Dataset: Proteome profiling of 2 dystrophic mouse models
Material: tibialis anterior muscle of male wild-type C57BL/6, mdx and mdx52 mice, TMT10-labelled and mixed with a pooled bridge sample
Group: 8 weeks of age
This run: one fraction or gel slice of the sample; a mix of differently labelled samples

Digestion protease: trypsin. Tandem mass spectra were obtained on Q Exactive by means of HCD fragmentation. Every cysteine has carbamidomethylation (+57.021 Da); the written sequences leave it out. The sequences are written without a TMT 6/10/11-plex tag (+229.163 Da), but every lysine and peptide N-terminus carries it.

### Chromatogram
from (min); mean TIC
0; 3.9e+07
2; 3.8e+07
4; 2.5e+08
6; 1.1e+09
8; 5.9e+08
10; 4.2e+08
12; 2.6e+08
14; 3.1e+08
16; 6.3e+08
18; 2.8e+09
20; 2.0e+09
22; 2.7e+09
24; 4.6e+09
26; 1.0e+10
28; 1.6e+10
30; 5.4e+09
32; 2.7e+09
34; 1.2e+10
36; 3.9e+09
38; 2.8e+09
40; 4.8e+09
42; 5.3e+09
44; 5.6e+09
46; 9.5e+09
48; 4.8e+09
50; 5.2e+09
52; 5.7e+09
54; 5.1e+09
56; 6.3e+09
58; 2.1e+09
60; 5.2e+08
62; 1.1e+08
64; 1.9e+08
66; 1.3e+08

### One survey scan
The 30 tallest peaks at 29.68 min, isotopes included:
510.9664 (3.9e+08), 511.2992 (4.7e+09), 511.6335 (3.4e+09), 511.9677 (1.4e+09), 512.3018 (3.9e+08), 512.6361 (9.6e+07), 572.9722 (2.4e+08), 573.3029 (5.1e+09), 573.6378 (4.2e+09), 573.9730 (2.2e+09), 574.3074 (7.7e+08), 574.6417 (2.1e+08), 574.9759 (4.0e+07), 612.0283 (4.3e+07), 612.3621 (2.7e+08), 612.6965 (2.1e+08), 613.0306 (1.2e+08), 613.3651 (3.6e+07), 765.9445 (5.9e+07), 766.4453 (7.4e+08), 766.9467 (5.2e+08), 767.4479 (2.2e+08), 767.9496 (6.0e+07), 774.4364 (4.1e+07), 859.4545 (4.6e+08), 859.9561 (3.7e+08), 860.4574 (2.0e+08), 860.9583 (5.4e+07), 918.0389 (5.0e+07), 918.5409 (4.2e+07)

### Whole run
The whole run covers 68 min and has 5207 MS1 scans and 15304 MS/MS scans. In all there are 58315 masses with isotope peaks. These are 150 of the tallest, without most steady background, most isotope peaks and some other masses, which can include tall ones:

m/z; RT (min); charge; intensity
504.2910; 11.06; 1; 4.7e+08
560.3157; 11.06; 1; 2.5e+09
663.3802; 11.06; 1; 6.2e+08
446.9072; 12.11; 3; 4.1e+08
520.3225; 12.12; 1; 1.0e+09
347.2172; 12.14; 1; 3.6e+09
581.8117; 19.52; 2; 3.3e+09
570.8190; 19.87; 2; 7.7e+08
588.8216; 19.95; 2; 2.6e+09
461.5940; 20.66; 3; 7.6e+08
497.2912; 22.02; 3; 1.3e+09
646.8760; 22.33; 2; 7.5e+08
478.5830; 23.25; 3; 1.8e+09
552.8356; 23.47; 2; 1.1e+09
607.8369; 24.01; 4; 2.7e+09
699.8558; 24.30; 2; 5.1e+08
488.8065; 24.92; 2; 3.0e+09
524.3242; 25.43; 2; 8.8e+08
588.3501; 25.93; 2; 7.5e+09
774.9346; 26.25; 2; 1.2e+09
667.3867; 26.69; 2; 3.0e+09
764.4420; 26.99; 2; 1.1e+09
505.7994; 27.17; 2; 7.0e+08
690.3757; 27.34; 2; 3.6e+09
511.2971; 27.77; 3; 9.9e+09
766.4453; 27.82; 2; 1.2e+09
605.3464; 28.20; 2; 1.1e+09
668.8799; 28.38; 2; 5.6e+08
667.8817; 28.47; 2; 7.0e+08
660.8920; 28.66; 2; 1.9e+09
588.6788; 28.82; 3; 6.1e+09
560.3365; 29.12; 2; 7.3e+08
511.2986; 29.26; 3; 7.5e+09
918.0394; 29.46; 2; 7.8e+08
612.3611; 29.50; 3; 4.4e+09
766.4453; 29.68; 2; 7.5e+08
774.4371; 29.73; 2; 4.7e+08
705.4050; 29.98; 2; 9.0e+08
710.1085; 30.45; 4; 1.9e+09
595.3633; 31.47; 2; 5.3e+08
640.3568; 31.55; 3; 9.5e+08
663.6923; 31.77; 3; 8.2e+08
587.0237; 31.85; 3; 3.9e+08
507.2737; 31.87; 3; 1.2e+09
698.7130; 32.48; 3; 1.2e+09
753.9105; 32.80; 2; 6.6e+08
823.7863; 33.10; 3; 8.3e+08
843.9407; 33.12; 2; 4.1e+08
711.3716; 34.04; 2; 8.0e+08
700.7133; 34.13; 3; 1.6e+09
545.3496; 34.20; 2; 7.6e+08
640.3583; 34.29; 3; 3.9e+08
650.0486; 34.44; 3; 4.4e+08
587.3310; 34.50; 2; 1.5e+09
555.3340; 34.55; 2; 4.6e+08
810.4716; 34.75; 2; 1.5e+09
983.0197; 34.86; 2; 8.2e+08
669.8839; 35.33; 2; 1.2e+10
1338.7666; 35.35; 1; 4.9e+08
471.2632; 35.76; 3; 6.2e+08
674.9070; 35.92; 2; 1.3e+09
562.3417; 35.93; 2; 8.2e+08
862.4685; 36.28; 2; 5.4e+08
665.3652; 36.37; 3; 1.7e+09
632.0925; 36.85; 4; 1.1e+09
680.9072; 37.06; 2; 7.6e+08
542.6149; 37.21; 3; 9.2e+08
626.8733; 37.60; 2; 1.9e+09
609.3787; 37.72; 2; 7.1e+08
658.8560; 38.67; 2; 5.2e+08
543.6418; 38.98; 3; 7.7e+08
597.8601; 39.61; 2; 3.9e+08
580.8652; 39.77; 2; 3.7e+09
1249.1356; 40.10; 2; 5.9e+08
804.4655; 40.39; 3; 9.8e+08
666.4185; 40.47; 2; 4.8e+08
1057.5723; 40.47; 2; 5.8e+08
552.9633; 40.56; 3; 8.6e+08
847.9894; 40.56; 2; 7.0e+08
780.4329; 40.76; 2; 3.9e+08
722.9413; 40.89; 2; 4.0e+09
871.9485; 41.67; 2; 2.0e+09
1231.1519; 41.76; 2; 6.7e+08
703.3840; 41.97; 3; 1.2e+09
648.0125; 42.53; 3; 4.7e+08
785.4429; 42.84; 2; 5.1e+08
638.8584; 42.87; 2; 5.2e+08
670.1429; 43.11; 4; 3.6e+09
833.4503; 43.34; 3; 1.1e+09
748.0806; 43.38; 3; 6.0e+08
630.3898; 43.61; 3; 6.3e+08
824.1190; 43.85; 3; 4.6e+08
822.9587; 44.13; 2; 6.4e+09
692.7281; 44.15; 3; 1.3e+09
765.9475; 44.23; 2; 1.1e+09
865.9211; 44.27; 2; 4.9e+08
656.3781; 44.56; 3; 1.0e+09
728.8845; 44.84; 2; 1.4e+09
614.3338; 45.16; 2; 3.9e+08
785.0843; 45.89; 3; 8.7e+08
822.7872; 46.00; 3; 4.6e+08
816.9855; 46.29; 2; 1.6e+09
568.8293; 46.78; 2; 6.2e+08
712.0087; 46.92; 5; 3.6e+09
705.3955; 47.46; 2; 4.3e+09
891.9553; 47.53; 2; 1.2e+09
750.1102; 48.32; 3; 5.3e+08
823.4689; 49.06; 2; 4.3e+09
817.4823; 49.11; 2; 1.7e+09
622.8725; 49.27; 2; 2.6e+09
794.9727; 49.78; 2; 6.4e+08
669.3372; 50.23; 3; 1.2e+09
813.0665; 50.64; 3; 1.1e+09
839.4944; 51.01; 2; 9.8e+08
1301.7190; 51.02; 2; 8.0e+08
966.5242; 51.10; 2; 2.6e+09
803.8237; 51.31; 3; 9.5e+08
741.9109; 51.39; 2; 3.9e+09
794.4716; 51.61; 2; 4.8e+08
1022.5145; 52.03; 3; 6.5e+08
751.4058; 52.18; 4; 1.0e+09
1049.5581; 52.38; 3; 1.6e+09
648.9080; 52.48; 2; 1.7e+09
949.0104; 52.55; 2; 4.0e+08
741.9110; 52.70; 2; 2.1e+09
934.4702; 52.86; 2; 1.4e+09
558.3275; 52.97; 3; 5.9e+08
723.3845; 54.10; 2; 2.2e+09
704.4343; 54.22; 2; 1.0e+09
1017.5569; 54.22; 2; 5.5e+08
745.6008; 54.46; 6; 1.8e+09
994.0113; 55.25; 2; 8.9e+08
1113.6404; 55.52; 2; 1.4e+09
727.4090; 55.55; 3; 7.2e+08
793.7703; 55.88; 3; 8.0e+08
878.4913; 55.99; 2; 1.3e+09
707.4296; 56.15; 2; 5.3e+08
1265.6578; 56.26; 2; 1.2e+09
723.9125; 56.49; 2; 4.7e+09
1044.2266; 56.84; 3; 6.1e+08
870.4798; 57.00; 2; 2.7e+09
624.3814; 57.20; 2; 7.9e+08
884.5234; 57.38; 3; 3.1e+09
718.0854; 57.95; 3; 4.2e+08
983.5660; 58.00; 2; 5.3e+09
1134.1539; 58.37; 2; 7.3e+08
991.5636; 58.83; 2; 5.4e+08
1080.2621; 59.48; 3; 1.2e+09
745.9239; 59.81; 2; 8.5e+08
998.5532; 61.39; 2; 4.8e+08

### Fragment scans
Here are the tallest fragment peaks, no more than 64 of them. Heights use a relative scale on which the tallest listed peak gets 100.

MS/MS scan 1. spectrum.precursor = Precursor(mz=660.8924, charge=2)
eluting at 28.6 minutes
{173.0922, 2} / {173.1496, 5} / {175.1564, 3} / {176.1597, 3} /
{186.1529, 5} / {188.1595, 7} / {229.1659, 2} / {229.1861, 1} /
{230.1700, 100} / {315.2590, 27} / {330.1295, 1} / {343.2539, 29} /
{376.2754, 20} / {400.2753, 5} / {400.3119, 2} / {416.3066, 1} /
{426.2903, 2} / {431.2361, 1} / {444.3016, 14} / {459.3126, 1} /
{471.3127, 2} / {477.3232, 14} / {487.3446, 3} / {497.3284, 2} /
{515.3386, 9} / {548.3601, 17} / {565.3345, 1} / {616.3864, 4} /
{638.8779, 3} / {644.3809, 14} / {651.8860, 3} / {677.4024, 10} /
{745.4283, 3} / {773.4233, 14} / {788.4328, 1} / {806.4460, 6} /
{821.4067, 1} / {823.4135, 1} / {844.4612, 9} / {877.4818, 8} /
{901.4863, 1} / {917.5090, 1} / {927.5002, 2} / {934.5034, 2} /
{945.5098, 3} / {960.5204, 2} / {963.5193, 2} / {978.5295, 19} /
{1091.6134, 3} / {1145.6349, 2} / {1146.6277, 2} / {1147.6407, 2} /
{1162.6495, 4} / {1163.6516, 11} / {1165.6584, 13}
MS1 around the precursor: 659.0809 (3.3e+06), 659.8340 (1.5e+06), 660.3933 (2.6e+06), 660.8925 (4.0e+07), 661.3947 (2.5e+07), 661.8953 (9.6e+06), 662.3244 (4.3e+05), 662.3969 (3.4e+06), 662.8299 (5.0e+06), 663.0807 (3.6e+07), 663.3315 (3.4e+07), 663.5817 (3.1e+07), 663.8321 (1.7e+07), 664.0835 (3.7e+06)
Proposed sequence: ITAEEATK
Chance of being right: 99%
Protein: ATP-dependent 6-phosphofructokinase, muscle type (Pfkm, P47857) (or a close relative)
Marked peaks: y1 at 376.2754, y2 at 477.3232, y3 at 548.3601, y4 at 677.4024, y5 at 806.4460, y6 at 877.4818, y7 at 978.5295, b1 at 343.2539, b2 at 444.3016, b3 at 515.3386, b4 at 644.3809, b5 at 773.4233, b6 at 844.4612, b7 at 945.5098, y2-H2O at 459.3126, y5-H2O at 788.4328, y7-H2O at 960.5204, b2-H2O at 426.2903, b3-H2O at 497.3284, b7-H2O at 927.5002, a1 at 315.2590, a2 at 416.3066, a3 at 487.3446, a4 at 616.3864, a5 at 745.4283, a7 at 917.5090, p-H2O^2+ at 651.8860, internal-TA at 173.0922, internal-AEE at 330.1295, intact tag at 230.1700

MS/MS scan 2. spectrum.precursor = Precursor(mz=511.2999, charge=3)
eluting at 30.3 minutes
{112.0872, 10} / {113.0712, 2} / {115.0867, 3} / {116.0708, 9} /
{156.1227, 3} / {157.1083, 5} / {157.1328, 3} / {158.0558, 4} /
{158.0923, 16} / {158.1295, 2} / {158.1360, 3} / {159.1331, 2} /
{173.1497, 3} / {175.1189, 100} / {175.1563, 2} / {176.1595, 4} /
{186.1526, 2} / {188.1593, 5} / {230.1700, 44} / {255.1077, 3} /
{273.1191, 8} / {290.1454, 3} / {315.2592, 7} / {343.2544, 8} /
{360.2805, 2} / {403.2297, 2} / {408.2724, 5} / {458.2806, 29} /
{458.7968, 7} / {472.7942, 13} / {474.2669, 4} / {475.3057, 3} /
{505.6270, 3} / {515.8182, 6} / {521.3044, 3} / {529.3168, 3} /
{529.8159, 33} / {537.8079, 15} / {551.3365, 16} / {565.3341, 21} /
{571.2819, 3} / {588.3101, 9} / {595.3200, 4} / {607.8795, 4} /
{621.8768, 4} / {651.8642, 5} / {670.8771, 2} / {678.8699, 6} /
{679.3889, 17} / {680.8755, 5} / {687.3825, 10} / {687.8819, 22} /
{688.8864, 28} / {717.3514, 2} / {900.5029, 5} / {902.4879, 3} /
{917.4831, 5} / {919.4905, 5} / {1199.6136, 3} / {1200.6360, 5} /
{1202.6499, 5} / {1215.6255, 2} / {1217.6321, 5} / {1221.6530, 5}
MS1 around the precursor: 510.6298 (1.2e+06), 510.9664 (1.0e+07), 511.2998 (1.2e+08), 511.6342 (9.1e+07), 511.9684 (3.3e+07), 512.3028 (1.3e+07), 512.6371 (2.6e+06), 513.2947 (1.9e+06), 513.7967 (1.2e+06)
Proposed sequence: LDKENAIDR
Chance of being right: 50%
Competing matches: LDKENALDR, 50%
Protein: Tropomyosin alpha-1 chain (Tpm1, P58771) (or a close relative)
Marked peaks (first sequence): y1 at 175.1189, y2 at 290.1454, y3 at 403.2297, y4 at 474.2669, y5 at 588.3101, y6 at 717.3514, y7^2+ at 537.8079, y8^2+ at 595.3200, b1 at 343.2544, b2 at 458.2806, b3^2+ at 408.2724, b4^2+ at 472.7942, b5^2+ at 529.8159, b6^2+ at 565.3341, b7^2+ at 621.8768, b8^2+ at 679.3889, y1-H2O at 157.1083, y1-NH3 at 158.0923, y2-NH3 at 273.1191, y5-NH3 at 571.2819, b5-NH3^2+ at 521.3044, b8-NH3^2+ at 670.8771, a1 at 315.2592, p-NH3^3+ at 505.6270, imm. R-NH3 at 112.0872, intact tag at 230.1700

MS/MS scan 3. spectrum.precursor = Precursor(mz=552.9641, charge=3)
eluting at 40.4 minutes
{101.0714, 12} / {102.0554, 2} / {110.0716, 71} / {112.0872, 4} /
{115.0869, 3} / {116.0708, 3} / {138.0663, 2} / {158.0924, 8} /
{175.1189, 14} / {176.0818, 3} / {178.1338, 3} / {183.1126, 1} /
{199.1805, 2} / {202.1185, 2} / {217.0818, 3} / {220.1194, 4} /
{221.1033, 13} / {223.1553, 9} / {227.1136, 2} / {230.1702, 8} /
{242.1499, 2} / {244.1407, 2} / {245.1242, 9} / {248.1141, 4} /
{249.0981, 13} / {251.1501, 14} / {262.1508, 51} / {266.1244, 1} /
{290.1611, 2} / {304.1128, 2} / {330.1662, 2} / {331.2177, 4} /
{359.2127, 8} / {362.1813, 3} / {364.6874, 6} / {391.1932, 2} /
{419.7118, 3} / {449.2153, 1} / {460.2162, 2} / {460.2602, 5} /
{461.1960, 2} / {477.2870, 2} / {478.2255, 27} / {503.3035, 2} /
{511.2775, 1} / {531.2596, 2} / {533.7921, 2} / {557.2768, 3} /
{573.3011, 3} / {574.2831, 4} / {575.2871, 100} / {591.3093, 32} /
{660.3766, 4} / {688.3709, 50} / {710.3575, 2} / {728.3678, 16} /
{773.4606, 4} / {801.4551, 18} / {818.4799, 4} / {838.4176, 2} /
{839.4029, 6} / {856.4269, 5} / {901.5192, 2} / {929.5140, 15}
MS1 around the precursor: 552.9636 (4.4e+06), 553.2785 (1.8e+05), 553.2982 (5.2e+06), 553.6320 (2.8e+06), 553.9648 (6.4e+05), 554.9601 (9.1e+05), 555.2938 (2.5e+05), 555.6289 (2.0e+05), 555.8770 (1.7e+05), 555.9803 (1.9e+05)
Proposed sequence: ETDLLQHLSESR
Chance of being right: 99%
Protein: Carnitine O-palmitoyltransferase 1, muscle isoform (Cpt1b, Q924X2)
Marked peaks: y1 at 175.1189, y2 at 262.1508, y3 at 391.1932, y4 at 478.2255, y5 at 591.3093, y6 at 728.3678, y6^2+ at 364.6874, y7 at 856.4269, b1 at 359.2127, b2 at 460.2602, b3 at 575.2871, b4 at 688.3709, b5 at 801.4551, b6 at 929.5140, b7^2+ at 533.7921, y1-NH3 at 158.0924, y2-H2O at 244.1407, y2-NH3 at 245.1242, y4-H2O at 460.2162, y4-NH3 at 461.1960, y5-H2O at 573.3011, y5-NH3 at 574.2831, y6-H2O at 710.3575, y7-H2O at 838.4176, y7-NH3 at 839.4029, y7-H2O^2+ at 419.7118, b3-H2O at 557.2768, a1 at 331.2177, a4 at 660.3766, a5 at 773.4606, a6 at 901.5192, internal-TD at 217.0818, internal-HL-CO at 223.1553, internal-LQ at 242.1499, internal-HL at 251.1501, internal-QH at 266.1244, internal-SES at 304.1128, internal-TDL at 330.1662, imm. Q at 101.0714, imm. E at 102.0554, imm. H at 110.0716, imm. R-NH3 at 112.0872, intact tag at 230.1702

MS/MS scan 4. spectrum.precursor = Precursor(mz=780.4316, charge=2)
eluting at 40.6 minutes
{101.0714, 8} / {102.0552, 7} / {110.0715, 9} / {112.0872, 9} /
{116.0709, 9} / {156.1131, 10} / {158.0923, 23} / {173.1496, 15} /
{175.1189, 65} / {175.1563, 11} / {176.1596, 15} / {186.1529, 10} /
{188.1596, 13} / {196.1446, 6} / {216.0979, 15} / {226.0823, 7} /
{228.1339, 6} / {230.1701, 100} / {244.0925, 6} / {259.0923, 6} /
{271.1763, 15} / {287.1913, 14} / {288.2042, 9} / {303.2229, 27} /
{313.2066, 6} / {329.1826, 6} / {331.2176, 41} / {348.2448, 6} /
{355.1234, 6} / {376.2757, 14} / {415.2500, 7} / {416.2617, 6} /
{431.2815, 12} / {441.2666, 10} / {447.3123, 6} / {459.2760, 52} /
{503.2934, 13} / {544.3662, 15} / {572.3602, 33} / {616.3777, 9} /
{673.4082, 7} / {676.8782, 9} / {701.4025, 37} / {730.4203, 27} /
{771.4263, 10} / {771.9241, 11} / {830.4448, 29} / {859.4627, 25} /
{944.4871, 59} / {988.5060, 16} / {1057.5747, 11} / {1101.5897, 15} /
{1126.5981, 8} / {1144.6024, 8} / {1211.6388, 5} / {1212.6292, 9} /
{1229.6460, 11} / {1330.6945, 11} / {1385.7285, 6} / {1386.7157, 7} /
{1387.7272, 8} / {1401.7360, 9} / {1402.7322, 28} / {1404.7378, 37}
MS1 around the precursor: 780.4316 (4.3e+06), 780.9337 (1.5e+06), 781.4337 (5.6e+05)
Proposed sequence: TQLEENISQLR
Chance of being right: 99%
Protein: MICOS complex subunit Mic26 (Apoo, Q9DCZ4)
Marked peaks: y1 at 175.1189, y2 at 288.2042, y3 at 416.2617, y4 at 503.2934, y5 at 616.3777, y6 at 730.4203, y7 at 859.4627, y8 at 988.5060, y9 at 1101.5897, y10 at 1229.6460, b1 at 331.2176, b2 at 459.2760, b3 at 572.3602, b4 at 701.4025, b5 at 830.4448, b6 at 944.4871, b7 at 1057.5747, b8 at 1144.6024, y1-NH3 at 158.0923, y2-NH3 at 271.1763, y10-H2O at 1211.6388, y10-NH3 at 1212.6292, b2-H2O at 441.2666, b8-H2O at 1126.5981, a1 at 303.2229, a2 at 431.2815, a3 at 544.3662, a4 at 673.4082, p-H2O^2+ at 771.4263, p-NH3^2+ at 771.9241, internal-SQ at 216.0979, internal-EN-H2O at 226.0823, internal-NI at 228.1339, internal-EN at 244.0925, internal-EE at 259.0923, internal-ISQ at 329.1826, imm. Q at 101.0714, imm. E at 102.0552, imm. R-NH3 at 112.0872, intact tag at 230.1701

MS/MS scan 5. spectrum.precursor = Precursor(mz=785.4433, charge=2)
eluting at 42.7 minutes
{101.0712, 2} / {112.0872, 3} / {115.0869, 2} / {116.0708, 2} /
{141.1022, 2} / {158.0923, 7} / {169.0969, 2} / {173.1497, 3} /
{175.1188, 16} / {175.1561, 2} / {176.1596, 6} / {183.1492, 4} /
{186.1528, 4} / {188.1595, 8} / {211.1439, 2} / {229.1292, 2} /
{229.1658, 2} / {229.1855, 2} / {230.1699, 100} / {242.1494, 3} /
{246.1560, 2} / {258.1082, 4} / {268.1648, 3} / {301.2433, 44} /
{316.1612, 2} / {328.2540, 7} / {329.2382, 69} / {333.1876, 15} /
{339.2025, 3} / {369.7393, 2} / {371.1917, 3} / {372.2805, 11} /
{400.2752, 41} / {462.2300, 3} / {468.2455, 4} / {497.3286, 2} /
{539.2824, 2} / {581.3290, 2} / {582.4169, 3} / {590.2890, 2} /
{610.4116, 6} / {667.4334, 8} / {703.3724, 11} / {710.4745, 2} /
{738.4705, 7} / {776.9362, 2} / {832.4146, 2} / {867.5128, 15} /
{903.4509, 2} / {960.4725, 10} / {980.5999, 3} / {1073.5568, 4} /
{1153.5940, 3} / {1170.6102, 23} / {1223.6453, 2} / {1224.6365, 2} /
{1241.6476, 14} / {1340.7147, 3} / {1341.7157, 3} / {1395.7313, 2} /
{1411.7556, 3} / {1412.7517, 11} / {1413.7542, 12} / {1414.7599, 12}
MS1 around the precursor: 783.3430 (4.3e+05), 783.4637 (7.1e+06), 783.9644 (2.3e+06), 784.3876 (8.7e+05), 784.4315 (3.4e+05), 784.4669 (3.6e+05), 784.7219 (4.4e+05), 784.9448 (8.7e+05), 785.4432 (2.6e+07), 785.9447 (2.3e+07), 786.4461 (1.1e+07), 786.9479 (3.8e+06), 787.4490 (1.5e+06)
Proposed sequence: VAPLGAELQESAR
Chance of being right: 99%
Protein: Apolipoprotein A-I (Apoa1, Q00623)
Marked peaks: y1 at 175.1188, y2 at 246.1560, y3 at 333.1876, y4 at 462.2300, y5 at 590.2890, y6 at 703.3724, y7 at 832.4146, y8 at 903.4509, y9 at 960.4725, y10 at 1073.5568, y11 at 1170.6102, y12 at 1241.6476, b1 at 329.2382, b2 at 400.2752, b3 at 497.3286, b4 at 610.4116, b5 at 667.4334, b6 at 738.4705, b7 at 867.5128, b8 at 980.5999, y1-NH3 at 158.0923, y2-NH3 at 229.1292, y3-NH3 at 316.1612, y11-NH3 at 1153.5940, y12-H2O at 1223.6453, a1 at 301.2433, a2 at 372.2805, a4 at 582.4169, a6 at 710.4745, p-NH3^2+ at 776.9362, internal-AP-CO at 141.1022, internal-AP at 169.0969, internal-PL-CO at 183.1492, internal-PL at 211.1439, internal-LQ at 242.1494, internal-QE at 258.1082, internal-PLG at 268.1648, internal-APLG at 339.2025, internal-ELQ at 371.1917, internal-PLGAE at 468.2455, internal-PLGAEL at 581.3290, imm. Q at 101.0712, imm. R-NH3 at 112.0872, intact tag at 230.1699

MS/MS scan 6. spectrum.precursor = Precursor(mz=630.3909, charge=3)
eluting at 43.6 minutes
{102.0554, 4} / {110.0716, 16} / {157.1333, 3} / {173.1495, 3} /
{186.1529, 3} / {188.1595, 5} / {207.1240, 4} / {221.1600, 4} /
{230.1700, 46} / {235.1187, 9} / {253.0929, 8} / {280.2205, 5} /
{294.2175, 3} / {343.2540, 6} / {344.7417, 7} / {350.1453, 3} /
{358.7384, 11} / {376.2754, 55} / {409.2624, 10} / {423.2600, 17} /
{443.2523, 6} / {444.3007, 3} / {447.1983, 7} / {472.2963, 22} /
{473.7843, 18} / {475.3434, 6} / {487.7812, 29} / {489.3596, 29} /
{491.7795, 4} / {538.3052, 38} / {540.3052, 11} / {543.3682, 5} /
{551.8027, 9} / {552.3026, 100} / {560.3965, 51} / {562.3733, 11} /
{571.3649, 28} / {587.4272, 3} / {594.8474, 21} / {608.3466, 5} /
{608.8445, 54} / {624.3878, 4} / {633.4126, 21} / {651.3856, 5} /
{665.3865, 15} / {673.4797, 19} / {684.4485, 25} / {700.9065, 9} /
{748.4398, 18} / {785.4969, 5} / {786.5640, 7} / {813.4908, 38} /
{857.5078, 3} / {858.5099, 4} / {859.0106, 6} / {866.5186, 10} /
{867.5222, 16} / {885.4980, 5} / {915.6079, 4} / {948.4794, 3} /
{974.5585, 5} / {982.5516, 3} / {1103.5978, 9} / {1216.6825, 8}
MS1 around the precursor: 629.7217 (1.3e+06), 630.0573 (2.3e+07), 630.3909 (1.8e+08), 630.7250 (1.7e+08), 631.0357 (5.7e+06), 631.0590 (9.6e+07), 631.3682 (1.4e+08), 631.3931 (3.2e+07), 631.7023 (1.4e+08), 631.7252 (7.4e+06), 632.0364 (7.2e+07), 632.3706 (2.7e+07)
Proposed sequence: KEEEELIALK
Chance of being right: 99%
Protein: Troponin T, fast skeletal muscle (Tnnt3, Q9QZ47) (or a close relative)
Marked peaks: y1 at 376.2754, y2 at 489.3596, y3 at 560.3965, y4 at 673.4797, y5 at 786.5640, y6 at 915.6079, b1 at 587.4272, b1^2+ at 294.2175, b2^2+ at 358.7384, b3^2+ at 423.2600, b4 at 974.5585, b4^2+ at 487.7812, b5 at 1103.5978, b5^2+ at 552.3026, b6 at 1216.6825, b6^2+ at 608.8445, b7^2+ at 665.3865, b8^2+ at 700.9065, y3-NH3 at 543.3682, b9-H2O^2+ at 748.4398, p-H2O^3+ at 624.3878, imm. E at 102.0554, intact tag at 230.1700

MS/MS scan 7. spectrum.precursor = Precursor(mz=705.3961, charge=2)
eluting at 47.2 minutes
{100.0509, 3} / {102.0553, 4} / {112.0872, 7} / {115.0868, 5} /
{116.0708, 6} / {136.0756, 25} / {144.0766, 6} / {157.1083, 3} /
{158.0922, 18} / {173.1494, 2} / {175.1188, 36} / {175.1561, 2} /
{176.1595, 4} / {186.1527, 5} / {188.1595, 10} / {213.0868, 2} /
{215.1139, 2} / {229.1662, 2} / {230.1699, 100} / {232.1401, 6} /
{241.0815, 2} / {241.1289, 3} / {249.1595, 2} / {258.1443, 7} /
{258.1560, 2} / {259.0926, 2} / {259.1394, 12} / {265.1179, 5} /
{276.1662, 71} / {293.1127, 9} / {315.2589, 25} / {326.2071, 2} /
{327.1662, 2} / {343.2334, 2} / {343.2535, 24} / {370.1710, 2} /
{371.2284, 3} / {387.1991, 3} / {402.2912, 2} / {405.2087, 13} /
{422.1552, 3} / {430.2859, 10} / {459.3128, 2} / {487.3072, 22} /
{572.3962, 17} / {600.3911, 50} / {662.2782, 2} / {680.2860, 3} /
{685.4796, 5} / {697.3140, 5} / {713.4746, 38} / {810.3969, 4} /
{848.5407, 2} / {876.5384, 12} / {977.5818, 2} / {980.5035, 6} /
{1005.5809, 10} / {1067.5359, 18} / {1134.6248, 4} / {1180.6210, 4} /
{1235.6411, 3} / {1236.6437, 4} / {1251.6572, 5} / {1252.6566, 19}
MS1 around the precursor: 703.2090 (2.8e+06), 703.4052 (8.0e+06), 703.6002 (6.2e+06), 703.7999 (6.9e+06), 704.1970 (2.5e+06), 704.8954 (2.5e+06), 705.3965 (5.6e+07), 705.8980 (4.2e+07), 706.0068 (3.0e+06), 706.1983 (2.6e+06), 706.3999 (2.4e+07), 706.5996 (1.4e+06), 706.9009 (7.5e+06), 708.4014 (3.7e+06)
Proposed sequence: ISGLIYEETR
Chance of being right: 99%
Protein: Histone H4 (H4c1, P62806)
Marked peaks: y1 at 175.1188, y2 at 276.1662, y3 at 405.2087, y5 at 697.3140, y6 at 810.3969, y8 at 980.5035, y9 at 1067.5359, b1 at 343.2535, b2 at 430.2859, b3 at 487.3072, b4 at 600.3911, b5 at 713.4746, b6 at 876.5384, b7 at 1005.5809, b8 at 1134.6248, y1-H2O at 157.1083, y1-NH3 at 158.0922, y2-H2O at 258.1560, y2-NH3 at 259.1394, y3-H2O at 387.1991, y5-NH3 at 680.2860, a1 at 315.2589, a2 at 402.2912, a3 at 459.3128, a4 at 572.3962, a5 at 685.4796, a6 at 848.5407, a7 at 977.5818, internal-EE-H2O at 241.0815, internal-SGL at 258.1443, internal-EE at 259.0926, internal-YE-CO at 265.1179, internal-YE at 293.1127, internal-SGLI at 371.2284, internal-YEE at 422.1552, imm. E at 102.0553, imm. R-NH3 at 112.0872, imm. Y at 136.0756, intact tag at 230.1699

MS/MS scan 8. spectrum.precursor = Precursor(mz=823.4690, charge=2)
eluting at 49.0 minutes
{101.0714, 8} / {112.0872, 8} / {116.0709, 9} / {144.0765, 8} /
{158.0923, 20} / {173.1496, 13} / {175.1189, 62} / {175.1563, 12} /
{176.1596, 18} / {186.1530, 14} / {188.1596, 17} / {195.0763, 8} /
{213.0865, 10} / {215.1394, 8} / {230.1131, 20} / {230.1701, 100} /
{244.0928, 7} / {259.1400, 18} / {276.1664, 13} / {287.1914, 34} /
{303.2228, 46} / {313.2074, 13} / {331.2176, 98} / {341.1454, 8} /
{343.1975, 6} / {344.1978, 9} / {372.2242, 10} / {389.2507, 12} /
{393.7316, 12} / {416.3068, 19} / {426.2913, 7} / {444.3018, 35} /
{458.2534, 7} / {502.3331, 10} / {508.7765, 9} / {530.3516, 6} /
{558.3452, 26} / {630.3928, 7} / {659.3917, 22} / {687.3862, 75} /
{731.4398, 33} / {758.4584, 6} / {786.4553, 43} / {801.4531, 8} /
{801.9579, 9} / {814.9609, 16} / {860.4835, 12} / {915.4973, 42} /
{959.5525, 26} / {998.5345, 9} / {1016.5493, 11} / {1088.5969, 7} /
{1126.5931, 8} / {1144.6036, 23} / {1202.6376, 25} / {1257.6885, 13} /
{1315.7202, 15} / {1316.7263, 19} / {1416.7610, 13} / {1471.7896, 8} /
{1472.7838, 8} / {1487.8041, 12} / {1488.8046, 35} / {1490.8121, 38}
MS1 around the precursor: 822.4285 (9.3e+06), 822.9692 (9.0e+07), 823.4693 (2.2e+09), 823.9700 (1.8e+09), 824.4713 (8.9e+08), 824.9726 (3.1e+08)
Proposed sequence: TINEVETQILTR
Chance of being right: 99%
Protein: Alpha-actinin-2 (Actn2, Q9JI91)
Marked peaks: y1 at 175.1189, y2 at 276.1664, y3 at 389.2507, y4 at 502.3331, y5 at 630.3928, y6 at 731.4398, y7 at 860.4835, y8 at 959.5525, y9 at 1088.5969, y10 at 1202.6376, y11 at 1315.7202, b1 at 331.2176, b2 at 444.3018, b3 at 558.3452, b4 at 687.3862, b5 at 786.4553, b6 at 915.4973, b7 at 1016.5493, b8 at 1144.6036, b9 at 1257.6885, y1-NH3 at 158.0923, y2-NH3 at 259.1400, y3-NH3 at 372.2242, b2-H2O at 426.2913, b7-H2O at 998.5345, b8-H2O at 1126.5931, a1 at 303.2228, a2 at 416.3068, a3 at 530.3516, a4 at 659.3917, a5 at 758.4584, p-NH3^2+ at 814.9609, internal-LT at 215.1394, internal-TQ at 230.1131, internal-NE at 244.0928, internal-TQI at 343.1975, imm. Q at 101.0714, imm. R-NH3 at 112.0872, intact tag at 230.1701, y11 M+1 at 1316.7263

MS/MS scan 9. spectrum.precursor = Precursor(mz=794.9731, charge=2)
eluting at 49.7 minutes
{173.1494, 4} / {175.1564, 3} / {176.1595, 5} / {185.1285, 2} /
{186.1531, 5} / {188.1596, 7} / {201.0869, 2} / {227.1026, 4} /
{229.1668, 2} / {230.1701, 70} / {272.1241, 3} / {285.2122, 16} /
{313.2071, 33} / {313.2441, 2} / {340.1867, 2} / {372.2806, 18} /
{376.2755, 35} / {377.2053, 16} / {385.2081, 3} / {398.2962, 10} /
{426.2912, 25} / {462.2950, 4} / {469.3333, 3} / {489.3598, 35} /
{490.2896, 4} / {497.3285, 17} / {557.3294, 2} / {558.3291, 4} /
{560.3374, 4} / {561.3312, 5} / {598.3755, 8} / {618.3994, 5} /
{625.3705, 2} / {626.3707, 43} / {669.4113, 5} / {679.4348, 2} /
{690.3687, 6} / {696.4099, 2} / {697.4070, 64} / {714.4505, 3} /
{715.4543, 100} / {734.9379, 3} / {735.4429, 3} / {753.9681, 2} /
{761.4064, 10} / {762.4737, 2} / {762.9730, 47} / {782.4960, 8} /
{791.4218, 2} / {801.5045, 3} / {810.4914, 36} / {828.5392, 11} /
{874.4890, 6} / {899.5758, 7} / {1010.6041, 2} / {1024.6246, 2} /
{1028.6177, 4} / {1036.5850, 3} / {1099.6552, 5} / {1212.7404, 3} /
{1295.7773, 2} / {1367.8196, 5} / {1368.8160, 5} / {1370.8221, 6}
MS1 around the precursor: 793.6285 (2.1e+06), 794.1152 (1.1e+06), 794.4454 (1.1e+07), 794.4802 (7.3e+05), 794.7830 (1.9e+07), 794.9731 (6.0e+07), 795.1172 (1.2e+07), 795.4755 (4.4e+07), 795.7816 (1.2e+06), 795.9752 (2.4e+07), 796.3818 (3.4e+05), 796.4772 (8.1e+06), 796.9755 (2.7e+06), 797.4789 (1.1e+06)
Proposed sequence: M[Oxidation]IAEAIPELK
Chance of being right: 99%
Protein: Malate dehydrogenase, mitochondrial (Mdh2, P08249)
Marked peaks: y1 at 376.2755, y2 at 489.3598, y3 at 618.3994, y4 at 715.4543, y5 at 828.5392, y6 at 899.5758, y7 at 1028.6177, y8 at 1099.6552, y9 at 1212.7404, b1 at 377.2053, b2 at 490.2896, b3 at 561.3312, b4 at 690.3687, b5 at 761.4064, b6 at 874.4890, y7-H2O at 1010.6041, b2-CH4SO at 426.2912, b3-CH4SO at 497.3285, b4-CH4SO at 626.3707, b5-CH4SO at 697.4070, b6-CH4SO at 810.4914, b8-CH4SO at 1036.5850, a2 at 462.2950, p-CH4SO^2+ at 762.9730, internal-AEA at 272.1241, internal-IPE at 340.1867, internal-IAEA at 385.2081, intact tag at 230.1701

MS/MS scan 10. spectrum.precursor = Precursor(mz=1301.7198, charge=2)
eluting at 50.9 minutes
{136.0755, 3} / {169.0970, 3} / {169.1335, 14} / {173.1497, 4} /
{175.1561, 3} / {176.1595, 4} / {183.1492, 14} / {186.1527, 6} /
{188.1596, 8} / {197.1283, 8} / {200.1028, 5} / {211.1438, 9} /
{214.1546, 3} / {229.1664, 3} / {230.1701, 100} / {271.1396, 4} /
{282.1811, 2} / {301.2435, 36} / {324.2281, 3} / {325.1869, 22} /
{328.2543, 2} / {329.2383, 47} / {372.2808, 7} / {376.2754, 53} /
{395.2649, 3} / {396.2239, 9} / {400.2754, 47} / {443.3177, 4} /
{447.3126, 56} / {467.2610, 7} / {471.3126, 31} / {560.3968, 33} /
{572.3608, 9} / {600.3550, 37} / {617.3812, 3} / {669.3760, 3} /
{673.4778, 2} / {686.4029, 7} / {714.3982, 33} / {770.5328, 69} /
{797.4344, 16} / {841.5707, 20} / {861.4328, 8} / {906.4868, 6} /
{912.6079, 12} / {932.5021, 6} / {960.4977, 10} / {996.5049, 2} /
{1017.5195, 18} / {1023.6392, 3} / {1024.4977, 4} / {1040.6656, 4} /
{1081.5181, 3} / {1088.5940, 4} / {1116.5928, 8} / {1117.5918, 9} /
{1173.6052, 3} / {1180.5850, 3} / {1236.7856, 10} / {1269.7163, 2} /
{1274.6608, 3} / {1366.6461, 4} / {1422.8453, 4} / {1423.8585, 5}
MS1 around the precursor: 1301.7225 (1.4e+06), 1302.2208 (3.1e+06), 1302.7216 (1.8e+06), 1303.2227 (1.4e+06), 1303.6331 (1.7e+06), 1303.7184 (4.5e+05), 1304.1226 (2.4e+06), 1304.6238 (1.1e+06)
Proposed sequence: VAAENM[Oxidation]YGVGEPVQAAPIIAK
Chance of being right: 99%
Protein: Titin (Ttn, A2ASS6)
Marked peaks: y1 at 376.2754, y2 at 447.3126, y3 at 560.3968, y4 at 673.4778, y5 at 770.5328, y6 at 841.5707, y7 at 912.6079, y8 at 1040.6656, y10 at 1236.7856, y12 at 1422.8453, b1 at 329.2383, b2 at 400.2754, b3 at 471.3126, b4 at 600.3550, b5 at 714.3982, b6 at 861.4328, b7 at 1024.4977, b8 at 1081.5181, b9 at 1180.5850, b11 at 1366.6461, y8-NH3 at 1023.6392, b6-CH4SO at 797.4344, b7-CH4SO at 960.4977, b8-CH4SO at 1017.5195, b9-CH4SO at 1116.5928, b10-CH4SO at 1173.6052, a1 at 301.2435, a2 at 372.2808, a3 at 443.3177, a4 at 572.3608, a5 at 686.4029, a7 at 996.5049, p-CH4SO^2+ at 1269.7163, internal-AP at 169.0970, internal-PV-CO at 169.1335, internal-PI-CO at 183.1492, internal-PV at 197.1283, internal-QA at 200.1028, internal-PI at 211.1438, internal-QAA at 271.1396, internal-API at 282.1811, internal-PII at 324.2281, internal-PVQ at 325.1869, internal-APII at 395.2649, internal-PVQA at 396.2239, internal-PVQAA at 467.2610, imm. Y at 136.0755, intact tag at 230.1701, b9-CH4SO M+1 at 1117.5918, y12 M+1 at 1423.8585

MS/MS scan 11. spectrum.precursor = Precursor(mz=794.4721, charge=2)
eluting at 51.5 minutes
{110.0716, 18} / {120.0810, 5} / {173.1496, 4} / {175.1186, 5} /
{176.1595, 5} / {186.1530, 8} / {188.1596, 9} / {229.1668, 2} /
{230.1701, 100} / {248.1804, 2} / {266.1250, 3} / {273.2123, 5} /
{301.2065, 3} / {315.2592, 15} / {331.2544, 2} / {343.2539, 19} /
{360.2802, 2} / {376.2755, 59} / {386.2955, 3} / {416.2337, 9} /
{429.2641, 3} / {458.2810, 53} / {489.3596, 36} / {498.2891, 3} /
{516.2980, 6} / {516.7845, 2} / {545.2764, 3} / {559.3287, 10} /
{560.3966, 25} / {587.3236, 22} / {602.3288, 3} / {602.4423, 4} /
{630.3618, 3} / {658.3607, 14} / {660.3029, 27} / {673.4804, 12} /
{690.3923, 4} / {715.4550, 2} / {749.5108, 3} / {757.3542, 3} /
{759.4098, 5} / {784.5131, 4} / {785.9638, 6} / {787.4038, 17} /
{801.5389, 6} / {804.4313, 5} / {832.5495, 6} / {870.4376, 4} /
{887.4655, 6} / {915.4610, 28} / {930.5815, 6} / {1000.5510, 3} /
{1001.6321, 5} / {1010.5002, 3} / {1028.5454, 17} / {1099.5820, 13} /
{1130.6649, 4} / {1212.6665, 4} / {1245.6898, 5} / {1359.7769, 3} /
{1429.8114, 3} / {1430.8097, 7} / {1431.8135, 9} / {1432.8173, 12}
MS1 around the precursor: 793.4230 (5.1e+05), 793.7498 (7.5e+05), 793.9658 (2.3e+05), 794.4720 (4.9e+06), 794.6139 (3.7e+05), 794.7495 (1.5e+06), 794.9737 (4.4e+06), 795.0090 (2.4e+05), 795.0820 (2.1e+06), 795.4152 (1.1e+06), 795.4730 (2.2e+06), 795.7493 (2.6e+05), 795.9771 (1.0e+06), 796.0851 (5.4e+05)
Proposed sequence: LDEAEQLALK
Chance of being right: 50%
Competing matches: LDEAEQIALK, 50%
Protein: Myosin-4 (Myh4, Q5SX39) (or a close relative)
Marked peaks (first sequence): y1 at 376.2755, y2 at 489.3596, y3 at 560.3966, y4 at 673.4804, y5 at 801.5389, y6 at 930.5815, y8 at 1130.6649, y9 at 1245.6898, b1 at 343.2539, b2 at 458.2810, b3 at 587.3236, b4 at 658.3607, b5 at 787.4038, b6 at 915.4610, b7 at 1028.5454, b8 at 1099.5820, b9 at 1212.6665, y5-NH3 at 784.5131, a1 at 315.2592, a3 at 559.3287, a4 at 630.3618, a5 at 759.4098, a6 at 887.4655, a7 at 1000.5510, p-NH3^2+ at 785.9638, intact tag at 230.1701

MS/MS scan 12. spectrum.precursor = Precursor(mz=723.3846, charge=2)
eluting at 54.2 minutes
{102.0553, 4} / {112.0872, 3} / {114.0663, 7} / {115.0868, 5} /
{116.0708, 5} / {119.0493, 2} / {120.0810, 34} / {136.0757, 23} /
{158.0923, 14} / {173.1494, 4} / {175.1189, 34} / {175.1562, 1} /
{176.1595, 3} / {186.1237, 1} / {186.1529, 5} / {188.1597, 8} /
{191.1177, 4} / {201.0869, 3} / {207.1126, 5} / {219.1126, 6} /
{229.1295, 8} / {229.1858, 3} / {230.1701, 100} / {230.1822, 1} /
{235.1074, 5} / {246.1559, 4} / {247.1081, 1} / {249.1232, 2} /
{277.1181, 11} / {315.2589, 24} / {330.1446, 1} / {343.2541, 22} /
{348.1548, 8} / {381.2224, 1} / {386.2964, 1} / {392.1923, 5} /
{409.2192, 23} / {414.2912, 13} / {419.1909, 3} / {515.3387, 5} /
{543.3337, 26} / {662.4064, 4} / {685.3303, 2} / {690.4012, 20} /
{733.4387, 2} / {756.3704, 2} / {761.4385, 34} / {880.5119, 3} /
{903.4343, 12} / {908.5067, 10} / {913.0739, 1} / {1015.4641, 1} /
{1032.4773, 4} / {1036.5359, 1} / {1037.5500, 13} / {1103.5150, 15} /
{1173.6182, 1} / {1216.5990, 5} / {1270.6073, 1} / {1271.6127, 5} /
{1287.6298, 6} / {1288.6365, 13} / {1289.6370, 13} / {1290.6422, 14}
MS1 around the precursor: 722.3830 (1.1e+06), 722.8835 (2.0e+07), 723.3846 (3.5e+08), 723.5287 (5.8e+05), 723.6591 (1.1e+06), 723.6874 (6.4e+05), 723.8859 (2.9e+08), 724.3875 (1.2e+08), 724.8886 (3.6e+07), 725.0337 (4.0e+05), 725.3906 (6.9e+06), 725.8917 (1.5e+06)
Proposed sequence: IAEFAFEYAR
Chance of being right: 99%
Protein: Isocitrate dehydrogenase [NAD] subunit alpha, mitochondrial (Idh3a, Q9D6R2)
Marked peaks: y1 at 175.1189, y2 at 246.1559, y3 at 409.2192, y5 at 685.3303, y6 at 756.3704, y7 at 903.4343, y8 at 1032.4773, y9 at 1103.5150, b1 at 343.2541, b2 at 414.2912, b3 at 543.3337, b4 at 690.4012, b5 at 761.4385, b6 at 908.5067, b7 at 1037.5500, y1-NH3 at 158.0923, y2-NH3 at 229.1295, y3-NH3 at 392.1923, a1 at 315.2589, a2 at 386.2964, a3 at 515.3387, a4 at 662.4064, a6 at 880.5119, internal-FA-CO at 191.1177, internal-AE at 201.0869, internal-YA-CO at 207.1126, internal-FA at 219.1126, internal-YA at 235.1074, internal-EF-CO at 249.1232, internal-EF at 277.1181, internal-AEF-H2O at 330.1446, internal-AEF at 348.1548, internal-AEFA at 419.1909, imm. E at 102.0553, imm. R-NH3 at 112.0872, imm. F at 120.0810, imm. Y at 136.0757, intact tag at 230.1701

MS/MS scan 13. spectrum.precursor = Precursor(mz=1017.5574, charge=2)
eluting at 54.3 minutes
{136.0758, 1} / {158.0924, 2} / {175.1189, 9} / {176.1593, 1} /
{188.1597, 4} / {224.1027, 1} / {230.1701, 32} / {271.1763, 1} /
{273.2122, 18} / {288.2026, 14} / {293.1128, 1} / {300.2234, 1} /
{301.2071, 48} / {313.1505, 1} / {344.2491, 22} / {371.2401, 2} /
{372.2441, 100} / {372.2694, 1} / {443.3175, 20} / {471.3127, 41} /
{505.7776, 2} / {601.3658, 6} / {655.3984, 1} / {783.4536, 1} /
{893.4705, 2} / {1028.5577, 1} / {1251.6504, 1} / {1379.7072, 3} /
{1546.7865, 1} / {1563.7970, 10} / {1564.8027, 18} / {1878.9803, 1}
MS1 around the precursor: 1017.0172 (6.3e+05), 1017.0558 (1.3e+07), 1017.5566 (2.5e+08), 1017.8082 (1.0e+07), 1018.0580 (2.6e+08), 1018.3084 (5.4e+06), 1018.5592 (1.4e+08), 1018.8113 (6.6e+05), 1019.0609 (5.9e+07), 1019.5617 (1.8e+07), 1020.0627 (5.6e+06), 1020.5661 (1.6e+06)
Proposed sequence: AAVPSGASTGIYEALELR
Chance of being right: 99%
Protein: Beta-enolase (Eno3, P21550) (or a close relative)
Marked peaks: y1 at 175.1189, y2 at 288.2026, y5 at 601.3658, y7 at 893.4705, y11 at 1251.6504, y13 at 1379.7072, y15 at 1563.7970, b1 at 301.2071, b2 at 372.2441, b3 at 471.3127, b5 at 655.3984, b7 at 783.4536, b10 at 1028.5577, y1-NH3 at 158.0924, y2-NH3 at 271.1763, a1 at 273.2122, a2 at 344.2491, a3 at 443.3175, internal-YE at 293.1128, internal-PSGA at 313.1505, imm. Y at 136.0758, intact tag at 230.1701, y15 M+1 at 1564.8027

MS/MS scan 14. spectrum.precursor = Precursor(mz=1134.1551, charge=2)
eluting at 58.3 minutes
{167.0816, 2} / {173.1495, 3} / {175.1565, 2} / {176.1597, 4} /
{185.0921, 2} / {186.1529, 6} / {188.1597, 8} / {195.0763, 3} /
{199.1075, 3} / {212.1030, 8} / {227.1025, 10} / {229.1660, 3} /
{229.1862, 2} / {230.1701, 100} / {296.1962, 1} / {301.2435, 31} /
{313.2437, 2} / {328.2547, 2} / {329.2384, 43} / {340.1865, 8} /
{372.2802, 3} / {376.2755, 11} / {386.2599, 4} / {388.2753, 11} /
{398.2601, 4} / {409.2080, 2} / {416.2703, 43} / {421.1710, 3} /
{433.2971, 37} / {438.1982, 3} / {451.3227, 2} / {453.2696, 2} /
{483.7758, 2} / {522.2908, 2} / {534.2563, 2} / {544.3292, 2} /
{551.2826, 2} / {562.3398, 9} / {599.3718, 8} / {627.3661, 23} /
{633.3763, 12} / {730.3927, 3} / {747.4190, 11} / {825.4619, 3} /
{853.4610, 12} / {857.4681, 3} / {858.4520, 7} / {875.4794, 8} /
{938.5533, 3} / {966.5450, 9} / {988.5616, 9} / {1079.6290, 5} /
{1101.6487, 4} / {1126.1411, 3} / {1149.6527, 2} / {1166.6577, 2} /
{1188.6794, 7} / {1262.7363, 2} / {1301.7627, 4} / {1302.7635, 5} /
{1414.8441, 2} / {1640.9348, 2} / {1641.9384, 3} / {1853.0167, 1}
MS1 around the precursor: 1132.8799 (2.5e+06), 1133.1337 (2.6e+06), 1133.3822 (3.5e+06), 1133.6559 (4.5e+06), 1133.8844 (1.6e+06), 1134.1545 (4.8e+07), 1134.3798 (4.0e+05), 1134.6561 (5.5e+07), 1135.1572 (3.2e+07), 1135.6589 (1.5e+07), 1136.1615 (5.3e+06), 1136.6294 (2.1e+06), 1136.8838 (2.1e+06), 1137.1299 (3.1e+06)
Proposed sequence: VSPNPELLSLLQNAEGK
Chance of being right: 99%
Protein: Synaptopodin-2 (Synpo2, Q91YE8)
Marked peaks: y1 at 376.2755, y2 at 433.2971, y3 at 562.3398, y4 at 633.3763, y5 at 747.4190, y6 at 875.4794, y7 at 988.5616, y8 at 1101.6487, y9 at 1188.6794, y10 at 1301.7627, y11 at 1414.8441, y13 at 1640.9348, b1 at 329.2384, b2 at 416.2703, b4 at 627.3661, b6 at 853.4610, b7 at 966.5450, b8 at 1079.6290, b9 at 1166.6577, y3-H2O at 544.3292, y5-NH3 at 730.3927, y6-H2O at 857.4681, y6-NH3 at 858.4520, b2-H2O at 398.2601, a1 at 301.2435, a2 at 388.2753, a4 at 599.3718, a6 at 825.4619, a7 at 938.5533, internal-SP-H2O at 167.0816, internal-SP at 185.0921, internal-PE-CO at 199.1075, internal-PN at 212.1030, internal-PE at 227.1025, internal-PEL at 340.1865, internal-PNPE at 438.1982, internal-PELL at 453.2696, internal-PNPEL at 551.2826, intact tag at 230.1701, y10 M+1 at 1302.7635, y13 M+1 at 1641.9384

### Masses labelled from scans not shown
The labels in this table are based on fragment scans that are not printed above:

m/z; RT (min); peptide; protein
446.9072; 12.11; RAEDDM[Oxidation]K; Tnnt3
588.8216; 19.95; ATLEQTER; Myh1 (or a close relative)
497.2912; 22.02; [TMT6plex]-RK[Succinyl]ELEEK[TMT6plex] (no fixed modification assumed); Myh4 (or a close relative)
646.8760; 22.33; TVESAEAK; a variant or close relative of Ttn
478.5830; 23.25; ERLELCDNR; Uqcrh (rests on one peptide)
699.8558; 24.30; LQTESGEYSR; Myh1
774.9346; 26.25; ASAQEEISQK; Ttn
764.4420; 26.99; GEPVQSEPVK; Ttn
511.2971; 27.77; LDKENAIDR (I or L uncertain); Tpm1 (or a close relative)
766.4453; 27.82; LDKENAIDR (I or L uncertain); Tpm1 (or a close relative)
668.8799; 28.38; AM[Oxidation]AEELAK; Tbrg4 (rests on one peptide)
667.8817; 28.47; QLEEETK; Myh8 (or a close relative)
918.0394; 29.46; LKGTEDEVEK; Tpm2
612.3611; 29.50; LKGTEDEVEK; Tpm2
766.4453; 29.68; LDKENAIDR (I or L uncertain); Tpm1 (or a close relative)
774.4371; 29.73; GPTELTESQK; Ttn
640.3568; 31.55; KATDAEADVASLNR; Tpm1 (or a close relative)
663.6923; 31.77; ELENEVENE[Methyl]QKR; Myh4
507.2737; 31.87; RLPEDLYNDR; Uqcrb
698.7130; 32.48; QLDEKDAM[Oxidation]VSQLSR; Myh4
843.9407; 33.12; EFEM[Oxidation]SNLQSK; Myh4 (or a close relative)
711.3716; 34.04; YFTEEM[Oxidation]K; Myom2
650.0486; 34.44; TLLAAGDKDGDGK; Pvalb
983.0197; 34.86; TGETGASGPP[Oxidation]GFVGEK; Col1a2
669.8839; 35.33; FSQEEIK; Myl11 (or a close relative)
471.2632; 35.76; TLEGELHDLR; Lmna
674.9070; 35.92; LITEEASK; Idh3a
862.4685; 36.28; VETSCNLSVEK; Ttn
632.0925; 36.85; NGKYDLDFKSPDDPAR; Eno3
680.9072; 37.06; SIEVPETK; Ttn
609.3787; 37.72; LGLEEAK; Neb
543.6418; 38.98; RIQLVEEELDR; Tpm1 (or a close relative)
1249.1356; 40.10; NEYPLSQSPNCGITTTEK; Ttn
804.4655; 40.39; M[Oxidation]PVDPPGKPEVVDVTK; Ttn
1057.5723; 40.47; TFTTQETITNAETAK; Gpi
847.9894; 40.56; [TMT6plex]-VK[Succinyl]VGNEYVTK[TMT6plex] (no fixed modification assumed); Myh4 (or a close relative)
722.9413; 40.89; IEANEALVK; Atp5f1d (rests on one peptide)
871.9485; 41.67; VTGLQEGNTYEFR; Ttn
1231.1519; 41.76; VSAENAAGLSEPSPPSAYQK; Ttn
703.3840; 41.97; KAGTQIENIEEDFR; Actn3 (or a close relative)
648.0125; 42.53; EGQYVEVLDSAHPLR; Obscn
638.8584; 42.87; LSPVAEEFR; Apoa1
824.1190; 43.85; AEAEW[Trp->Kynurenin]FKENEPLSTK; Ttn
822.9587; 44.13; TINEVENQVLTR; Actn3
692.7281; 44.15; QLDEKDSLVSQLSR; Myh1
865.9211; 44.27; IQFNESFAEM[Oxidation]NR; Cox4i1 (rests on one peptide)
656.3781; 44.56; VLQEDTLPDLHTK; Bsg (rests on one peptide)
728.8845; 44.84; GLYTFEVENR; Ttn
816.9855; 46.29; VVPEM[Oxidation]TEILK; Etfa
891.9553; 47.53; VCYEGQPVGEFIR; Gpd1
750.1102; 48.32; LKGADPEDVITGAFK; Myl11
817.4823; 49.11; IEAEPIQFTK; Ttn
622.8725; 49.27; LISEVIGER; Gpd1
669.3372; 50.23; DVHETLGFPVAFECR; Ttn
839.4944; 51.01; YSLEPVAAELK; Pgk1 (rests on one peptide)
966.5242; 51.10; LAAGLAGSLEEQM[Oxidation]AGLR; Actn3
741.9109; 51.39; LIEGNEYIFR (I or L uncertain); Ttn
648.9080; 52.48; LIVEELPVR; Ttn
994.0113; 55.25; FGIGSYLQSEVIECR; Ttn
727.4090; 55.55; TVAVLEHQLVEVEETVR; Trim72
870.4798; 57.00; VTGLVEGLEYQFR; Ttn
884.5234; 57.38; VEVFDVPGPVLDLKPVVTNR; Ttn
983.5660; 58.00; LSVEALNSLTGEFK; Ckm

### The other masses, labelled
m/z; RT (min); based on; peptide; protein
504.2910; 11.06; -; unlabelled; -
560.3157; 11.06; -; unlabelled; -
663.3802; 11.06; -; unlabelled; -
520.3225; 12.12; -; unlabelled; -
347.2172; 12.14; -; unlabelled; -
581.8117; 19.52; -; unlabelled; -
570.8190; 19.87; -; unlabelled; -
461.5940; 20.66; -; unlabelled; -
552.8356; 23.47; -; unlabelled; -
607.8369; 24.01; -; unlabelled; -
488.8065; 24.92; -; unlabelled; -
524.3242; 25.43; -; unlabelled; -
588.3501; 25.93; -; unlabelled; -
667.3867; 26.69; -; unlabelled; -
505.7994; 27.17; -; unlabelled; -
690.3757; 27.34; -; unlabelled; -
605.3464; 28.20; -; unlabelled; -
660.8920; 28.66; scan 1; ITAEEATK; Pfkm (or a close relative)
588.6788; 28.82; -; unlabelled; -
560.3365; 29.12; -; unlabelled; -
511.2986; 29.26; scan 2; LDKENAIDR (I or L uncertain); Tpm1 (or a close relative)
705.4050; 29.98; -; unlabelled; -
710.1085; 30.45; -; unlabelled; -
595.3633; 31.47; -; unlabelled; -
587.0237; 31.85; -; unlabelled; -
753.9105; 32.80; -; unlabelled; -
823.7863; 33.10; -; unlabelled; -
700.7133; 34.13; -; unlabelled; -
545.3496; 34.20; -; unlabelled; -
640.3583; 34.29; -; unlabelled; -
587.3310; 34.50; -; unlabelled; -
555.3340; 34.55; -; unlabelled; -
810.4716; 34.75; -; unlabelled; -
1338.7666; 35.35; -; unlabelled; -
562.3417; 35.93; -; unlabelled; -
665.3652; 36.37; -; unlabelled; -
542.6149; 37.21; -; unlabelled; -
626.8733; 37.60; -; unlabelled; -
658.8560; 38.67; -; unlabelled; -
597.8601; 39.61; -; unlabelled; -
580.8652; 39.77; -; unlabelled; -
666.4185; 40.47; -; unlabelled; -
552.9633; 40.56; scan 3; ETDLLQHLSESR; Cpt1b
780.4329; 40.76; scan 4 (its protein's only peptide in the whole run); TQLEENISQLR; Apoo (rests on one peptide)
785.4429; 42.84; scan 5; VAPLGAELQESAR; Apoa1
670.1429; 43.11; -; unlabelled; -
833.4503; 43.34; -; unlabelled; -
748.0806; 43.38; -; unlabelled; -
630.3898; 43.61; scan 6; KEEEELIALK; Tnnt3 (or a close relative)
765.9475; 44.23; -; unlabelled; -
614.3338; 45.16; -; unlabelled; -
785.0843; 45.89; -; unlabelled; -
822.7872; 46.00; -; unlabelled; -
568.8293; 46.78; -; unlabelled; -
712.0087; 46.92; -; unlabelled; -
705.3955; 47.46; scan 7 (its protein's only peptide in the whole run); ISGLIYEETR; H4c1 (rests on one peptide)
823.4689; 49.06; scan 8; TINEVETQILTR; Actn2
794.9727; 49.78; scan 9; M[Oxidation]IAEAIPELK; Mdh2
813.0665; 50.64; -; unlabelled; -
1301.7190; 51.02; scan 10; VAAENM[Oxidation]YGVGEPVQAAPIIAK; Ttn
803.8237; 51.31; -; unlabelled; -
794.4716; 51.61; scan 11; LDEAEQLALK (I or L uncertain); Myh4 (or a close relative)
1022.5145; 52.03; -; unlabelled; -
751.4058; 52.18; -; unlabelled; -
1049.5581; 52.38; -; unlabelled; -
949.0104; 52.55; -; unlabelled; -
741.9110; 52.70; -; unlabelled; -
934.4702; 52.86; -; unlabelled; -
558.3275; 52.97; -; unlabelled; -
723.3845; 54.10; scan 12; IAEFAFEYAR; Idh3a
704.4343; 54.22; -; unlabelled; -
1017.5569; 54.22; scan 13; AAVPSGASTGIYEALELR; Eno3 (or a close relative)
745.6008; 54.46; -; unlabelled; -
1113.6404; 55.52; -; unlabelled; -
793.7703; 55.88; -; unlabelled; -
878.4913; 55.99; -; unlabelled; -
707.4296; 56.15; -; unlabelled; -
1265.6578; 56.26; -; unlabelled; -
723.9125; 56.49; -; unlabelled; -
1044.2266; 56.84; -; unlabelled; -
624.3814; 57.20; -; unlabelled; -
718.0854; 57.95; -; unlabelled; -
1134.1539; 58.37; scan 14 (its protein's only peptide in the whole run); VSPNPELLSLLQNAEGK; Synpo2 (rests on one peptide)
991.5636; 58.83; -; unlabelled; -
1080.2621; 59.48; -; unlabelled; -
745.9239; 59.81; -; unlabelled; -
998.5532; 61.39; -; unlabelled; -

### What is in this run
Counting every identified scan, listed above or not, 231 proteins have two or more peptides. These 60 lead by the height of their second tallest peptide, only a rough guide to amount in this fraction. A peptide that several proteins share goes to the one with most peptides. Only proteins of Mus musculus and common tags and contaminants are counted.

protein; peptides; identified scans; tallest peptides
Tropomyosin alpha-1 chain (Tpm1, P58771); 21; 96; 9.9e+09 8.4e+09 9.5e+08
Titin (Ttn, A2ASS6); 250; 359; 3.9e+09 3.1e+09 2.7e+09
Alpha-actinin-3 (Actn3, O88990); 25; 47; 6.4e+09 2.6e+09 1.2e+09
Myosin-1 (Myh1, Q5SX40); 30; 55; 2.6e+09 1.3e+09 5.1e+08
Isocitrate dehydrogenase [NAD] subunit alpha, mitochondrial (Idh3a, Q9D6R2); 4; 7; 2.2e+09 1.3e+09 2.9e+06
Myosin-4 (Myh4, Q5SX39); 94; 183; 1.3e+09 1.2e+09 8.2e+08
Glycerol-3-phosphate dehydrogenase [NAD(+)], cytoplasmic (Gpd1, P13707); 3; 6; 2.6e+09 1.2e+09 2.3e+07
Nebulin (Neb, A0A571BF58); 60; 85; 9.8e+08 7.1e+08 3.2e+08
Beta-enolase (Eno3, P21550); 12; 15; 1.1e+09 5.5e+08 8.3e+07
Myosin regulatory light chain 11 (Myl11, P97457); 14; 37; 1.2e+10 5.3e+08 3.5e+08
Apolipoprotein A-I (Apoa1, Q00623); 3; 4; 5.2e+08 5.1e+08 1.1e+06
Troponin T, fast skeletal muscle (Tnnt3, Q9QZ47); 8; 20; 6.3e+08 4.1e+08 7.5e+07
Prelamin-A/C (Lmna, P48678); 3; 5; 6.2e+08 3.5e+08 2.8e+06
Actin, alpha skeletal muscle (Acta1, P68134) (or a close relative); 10; 18; 3.5e+08 3.4e+08 2.5e+08
Alpha-actinin-2 (Actn2, Q9JI91); 10; 15; 4.3e+09 3.1e+08 1.5e+08
Plectin (Plec, Q9QXS1); 20; 20; 3.6e+08 3.0e+08 1.2e+08
ATP-dependent 6-phosphofructokinase, muscle type (Pfkm, P47857); 5; 8; 1.9e+09 3.0e+08 1.1e+07
Myosin light chain 1/3, skeletal muscle isoform (Myl1, P05977); 9; 19; 3.4e+08 2.7e+08 2.4e+08
Myosin-8 (Myh8, P13542); 5; 6; 7.0e+08 2.7e+08 1.7e+08
Obscurin (Obscn, A2AAJ9); 20; 23; 4.7e+08 2.1e+08 1.6e+08
Tropomyosin beta chain (Tpm2, P58774); 12; 36; 4.4e+09 1.3e+08 1.2e+08
Creatine kinase M-type (Ckm, P07310); 9; 21; 5.3e+09 1.1e+08 8.0e+07
Sarcoplasmic/endoplasmic reticulum calcium ATPase 1 (Atp2a1, Q8R429); 23; 32; 1.6e+08 1.0e+08 7.1e+07
Myoglobin (Mb, P04247); 5; 12; 3.7e+08 9.5e+07 8.9e+06
Parvalbumin alpha (Pvalb, P32848); 5; 10; 4.4e+08 8.8e+07 2.3e+07
Albumin (Alb, P07724); 10; 13; 1.3e+08 8.2e+07 6.3e+07
Myomesin 2 (Myom2, Q14BI5); 13; 15; 8.0e+08 7.9e+07 2.3e+07
Myosin-binding protein C, fast-type (Mybpc2, Q5XKE0); 16; 19; 9.6e+07 7.5e+07 2.5e+07
Thiosulfate sulfurtransferase (Tst, P52196); 2; 2; 1.1e+08 7.3e+07
Myosin-binding protein C, slow-type (Mybpc1, Q6P6L5); 14; 14; 7.0e+07 6.9e+07 4.6e+07
Striated muscle-specific serine/threonine-protein kinase (Speg, Q62407); 4; 4; 1.0e+08 6.5e+07 6.3e+07
Endoplasmin (Hsp90b1, P08113); 2; 3; 6.4e+07 6.3e+07
Fructose-bisphosphate aldolase A (Aldoa, P05064); 7; 7; 9.2e+07 6.2e+07 3.7e+07
Eukaryotic translation initiation factor 3 subunit A (Eif3a, P23116); 3; 5; 6.1e+07 5.9e+07 3.4e+06
Cytochrome b-c1 complex subunit 1, mitochondrial (Uqcrc1, Q9CZ13); 6; 9; 8.3e+08 5.8e+07 1.9e+07
Glycogen phosphorylase, muscle form (Pygm, Q9WUB3); 20; 23; 7.5e+07 5.5e+07 4.9e+07
L-lactate dehydrogenase A chain (Ldha, P06151); 4; 5; 2.5e+08 4.5e+07 9.3e+06
Hemoglobin subunit alpha (Hba, P01942); 3; 3; 1.3e+08 4.2e+07 1.4e+07
Vesicle-fusing ATPase (Nsf, P46460); 2; 2; 6.4e+07 4.1e+07
Pyruvate kinase PKM (Pkm, P52480); 9; 12; 4.2e+07 3.6e+07 1.2e+07
Dipeptidyl peptidase 3 (Dpp3, Q99KK7); 4; 6; 6.1e+07 3.2e+07 9.9e+06
Syncoilin (Sync, Q9EPM5); 2; 3; 3.7e+07 3.2e+07
Myopalladin (Mypn, Q5DTJ9); 4; 6; 5.7e+07 3.1e+07 3.5e+06
NADH dehydrogenase [ubiquinone] iron-sulfur protein 3, mitochondrial (Ndufs3, Q9DCT2); 2; 6; 7.7e+07 3.0e+07
Glyceraldehyde-3-phosphate dehydrogenase (Gapdh, P16858); 3; 4; 4.6e+07 3.0e+07 1.5e+06
Oxysterol-binding protein 1 (Osbp, Q3B7Z2); 2; 2; 4.9e+07 2.9e+07
MICOS complex subunit Mic19 (Chchd3, Q9CRB9); 2; 3; 6.7e+07 2.8e+07
Malate dehydrogenase, mitochondrial (Mdh2, P08249); 6; 9; 6.4e+08 2.6e+07 1.9e+07
Troponin C, skeletal muscle (Tnnc2, P20801); 5; 9; 2.7e+07 2.5e+07 1.9e+07
Filamin-C (Flnc, Q8VHX6); 6; 6; 2.8e+07 2.4e+07 1.4e+07
Insulin-degrading enzyme (Ide, Q9JHR7); 2; 3; 6.5e+07 2.2e+07
Dystrophin (Dmd, P11531); 2; 2; 3.3e+07 2.2e+07
ATP synthase F(1) complex subunit alpha, mitochondrial (Atp5f1a, Q03265); 11; 11; 6.6e+07 2.1e+07 1.5e+07
Ras-related protein R-Ras2 (Rras2, P62071); 2; 2; 3.4e+07 2.1e+07
Annexin A6 (Anxa6, P14824); 5; 5; 2.8e+07 2.0e+07 6.7e+06
Cardiomyopathy-associated protein 5 (Cmya5, Q70KF4); 3; 4; 1.0e+08 2.0e+07 2.1e+06
Spectrin alpha chain, non-erythrocytic 1 (Sptan1, P16546); 3; 4; 4.1e+07 2.0e+07 8.6e+06
Clathrin heavy chain 1 (Cltc, Q68FD5); 2; 2; 2.7e+08 2.0e+07
Cytoplasmic dynein 1 heavy chain 1 (Dync1h1, Q9JHU4); 2; 2; 9.1e+07 1.9e+07
Glutaminase kidney isoform, mitochondrial (Gls, D3Z7P3); 2; 2; 4.3e+07 1.9e+07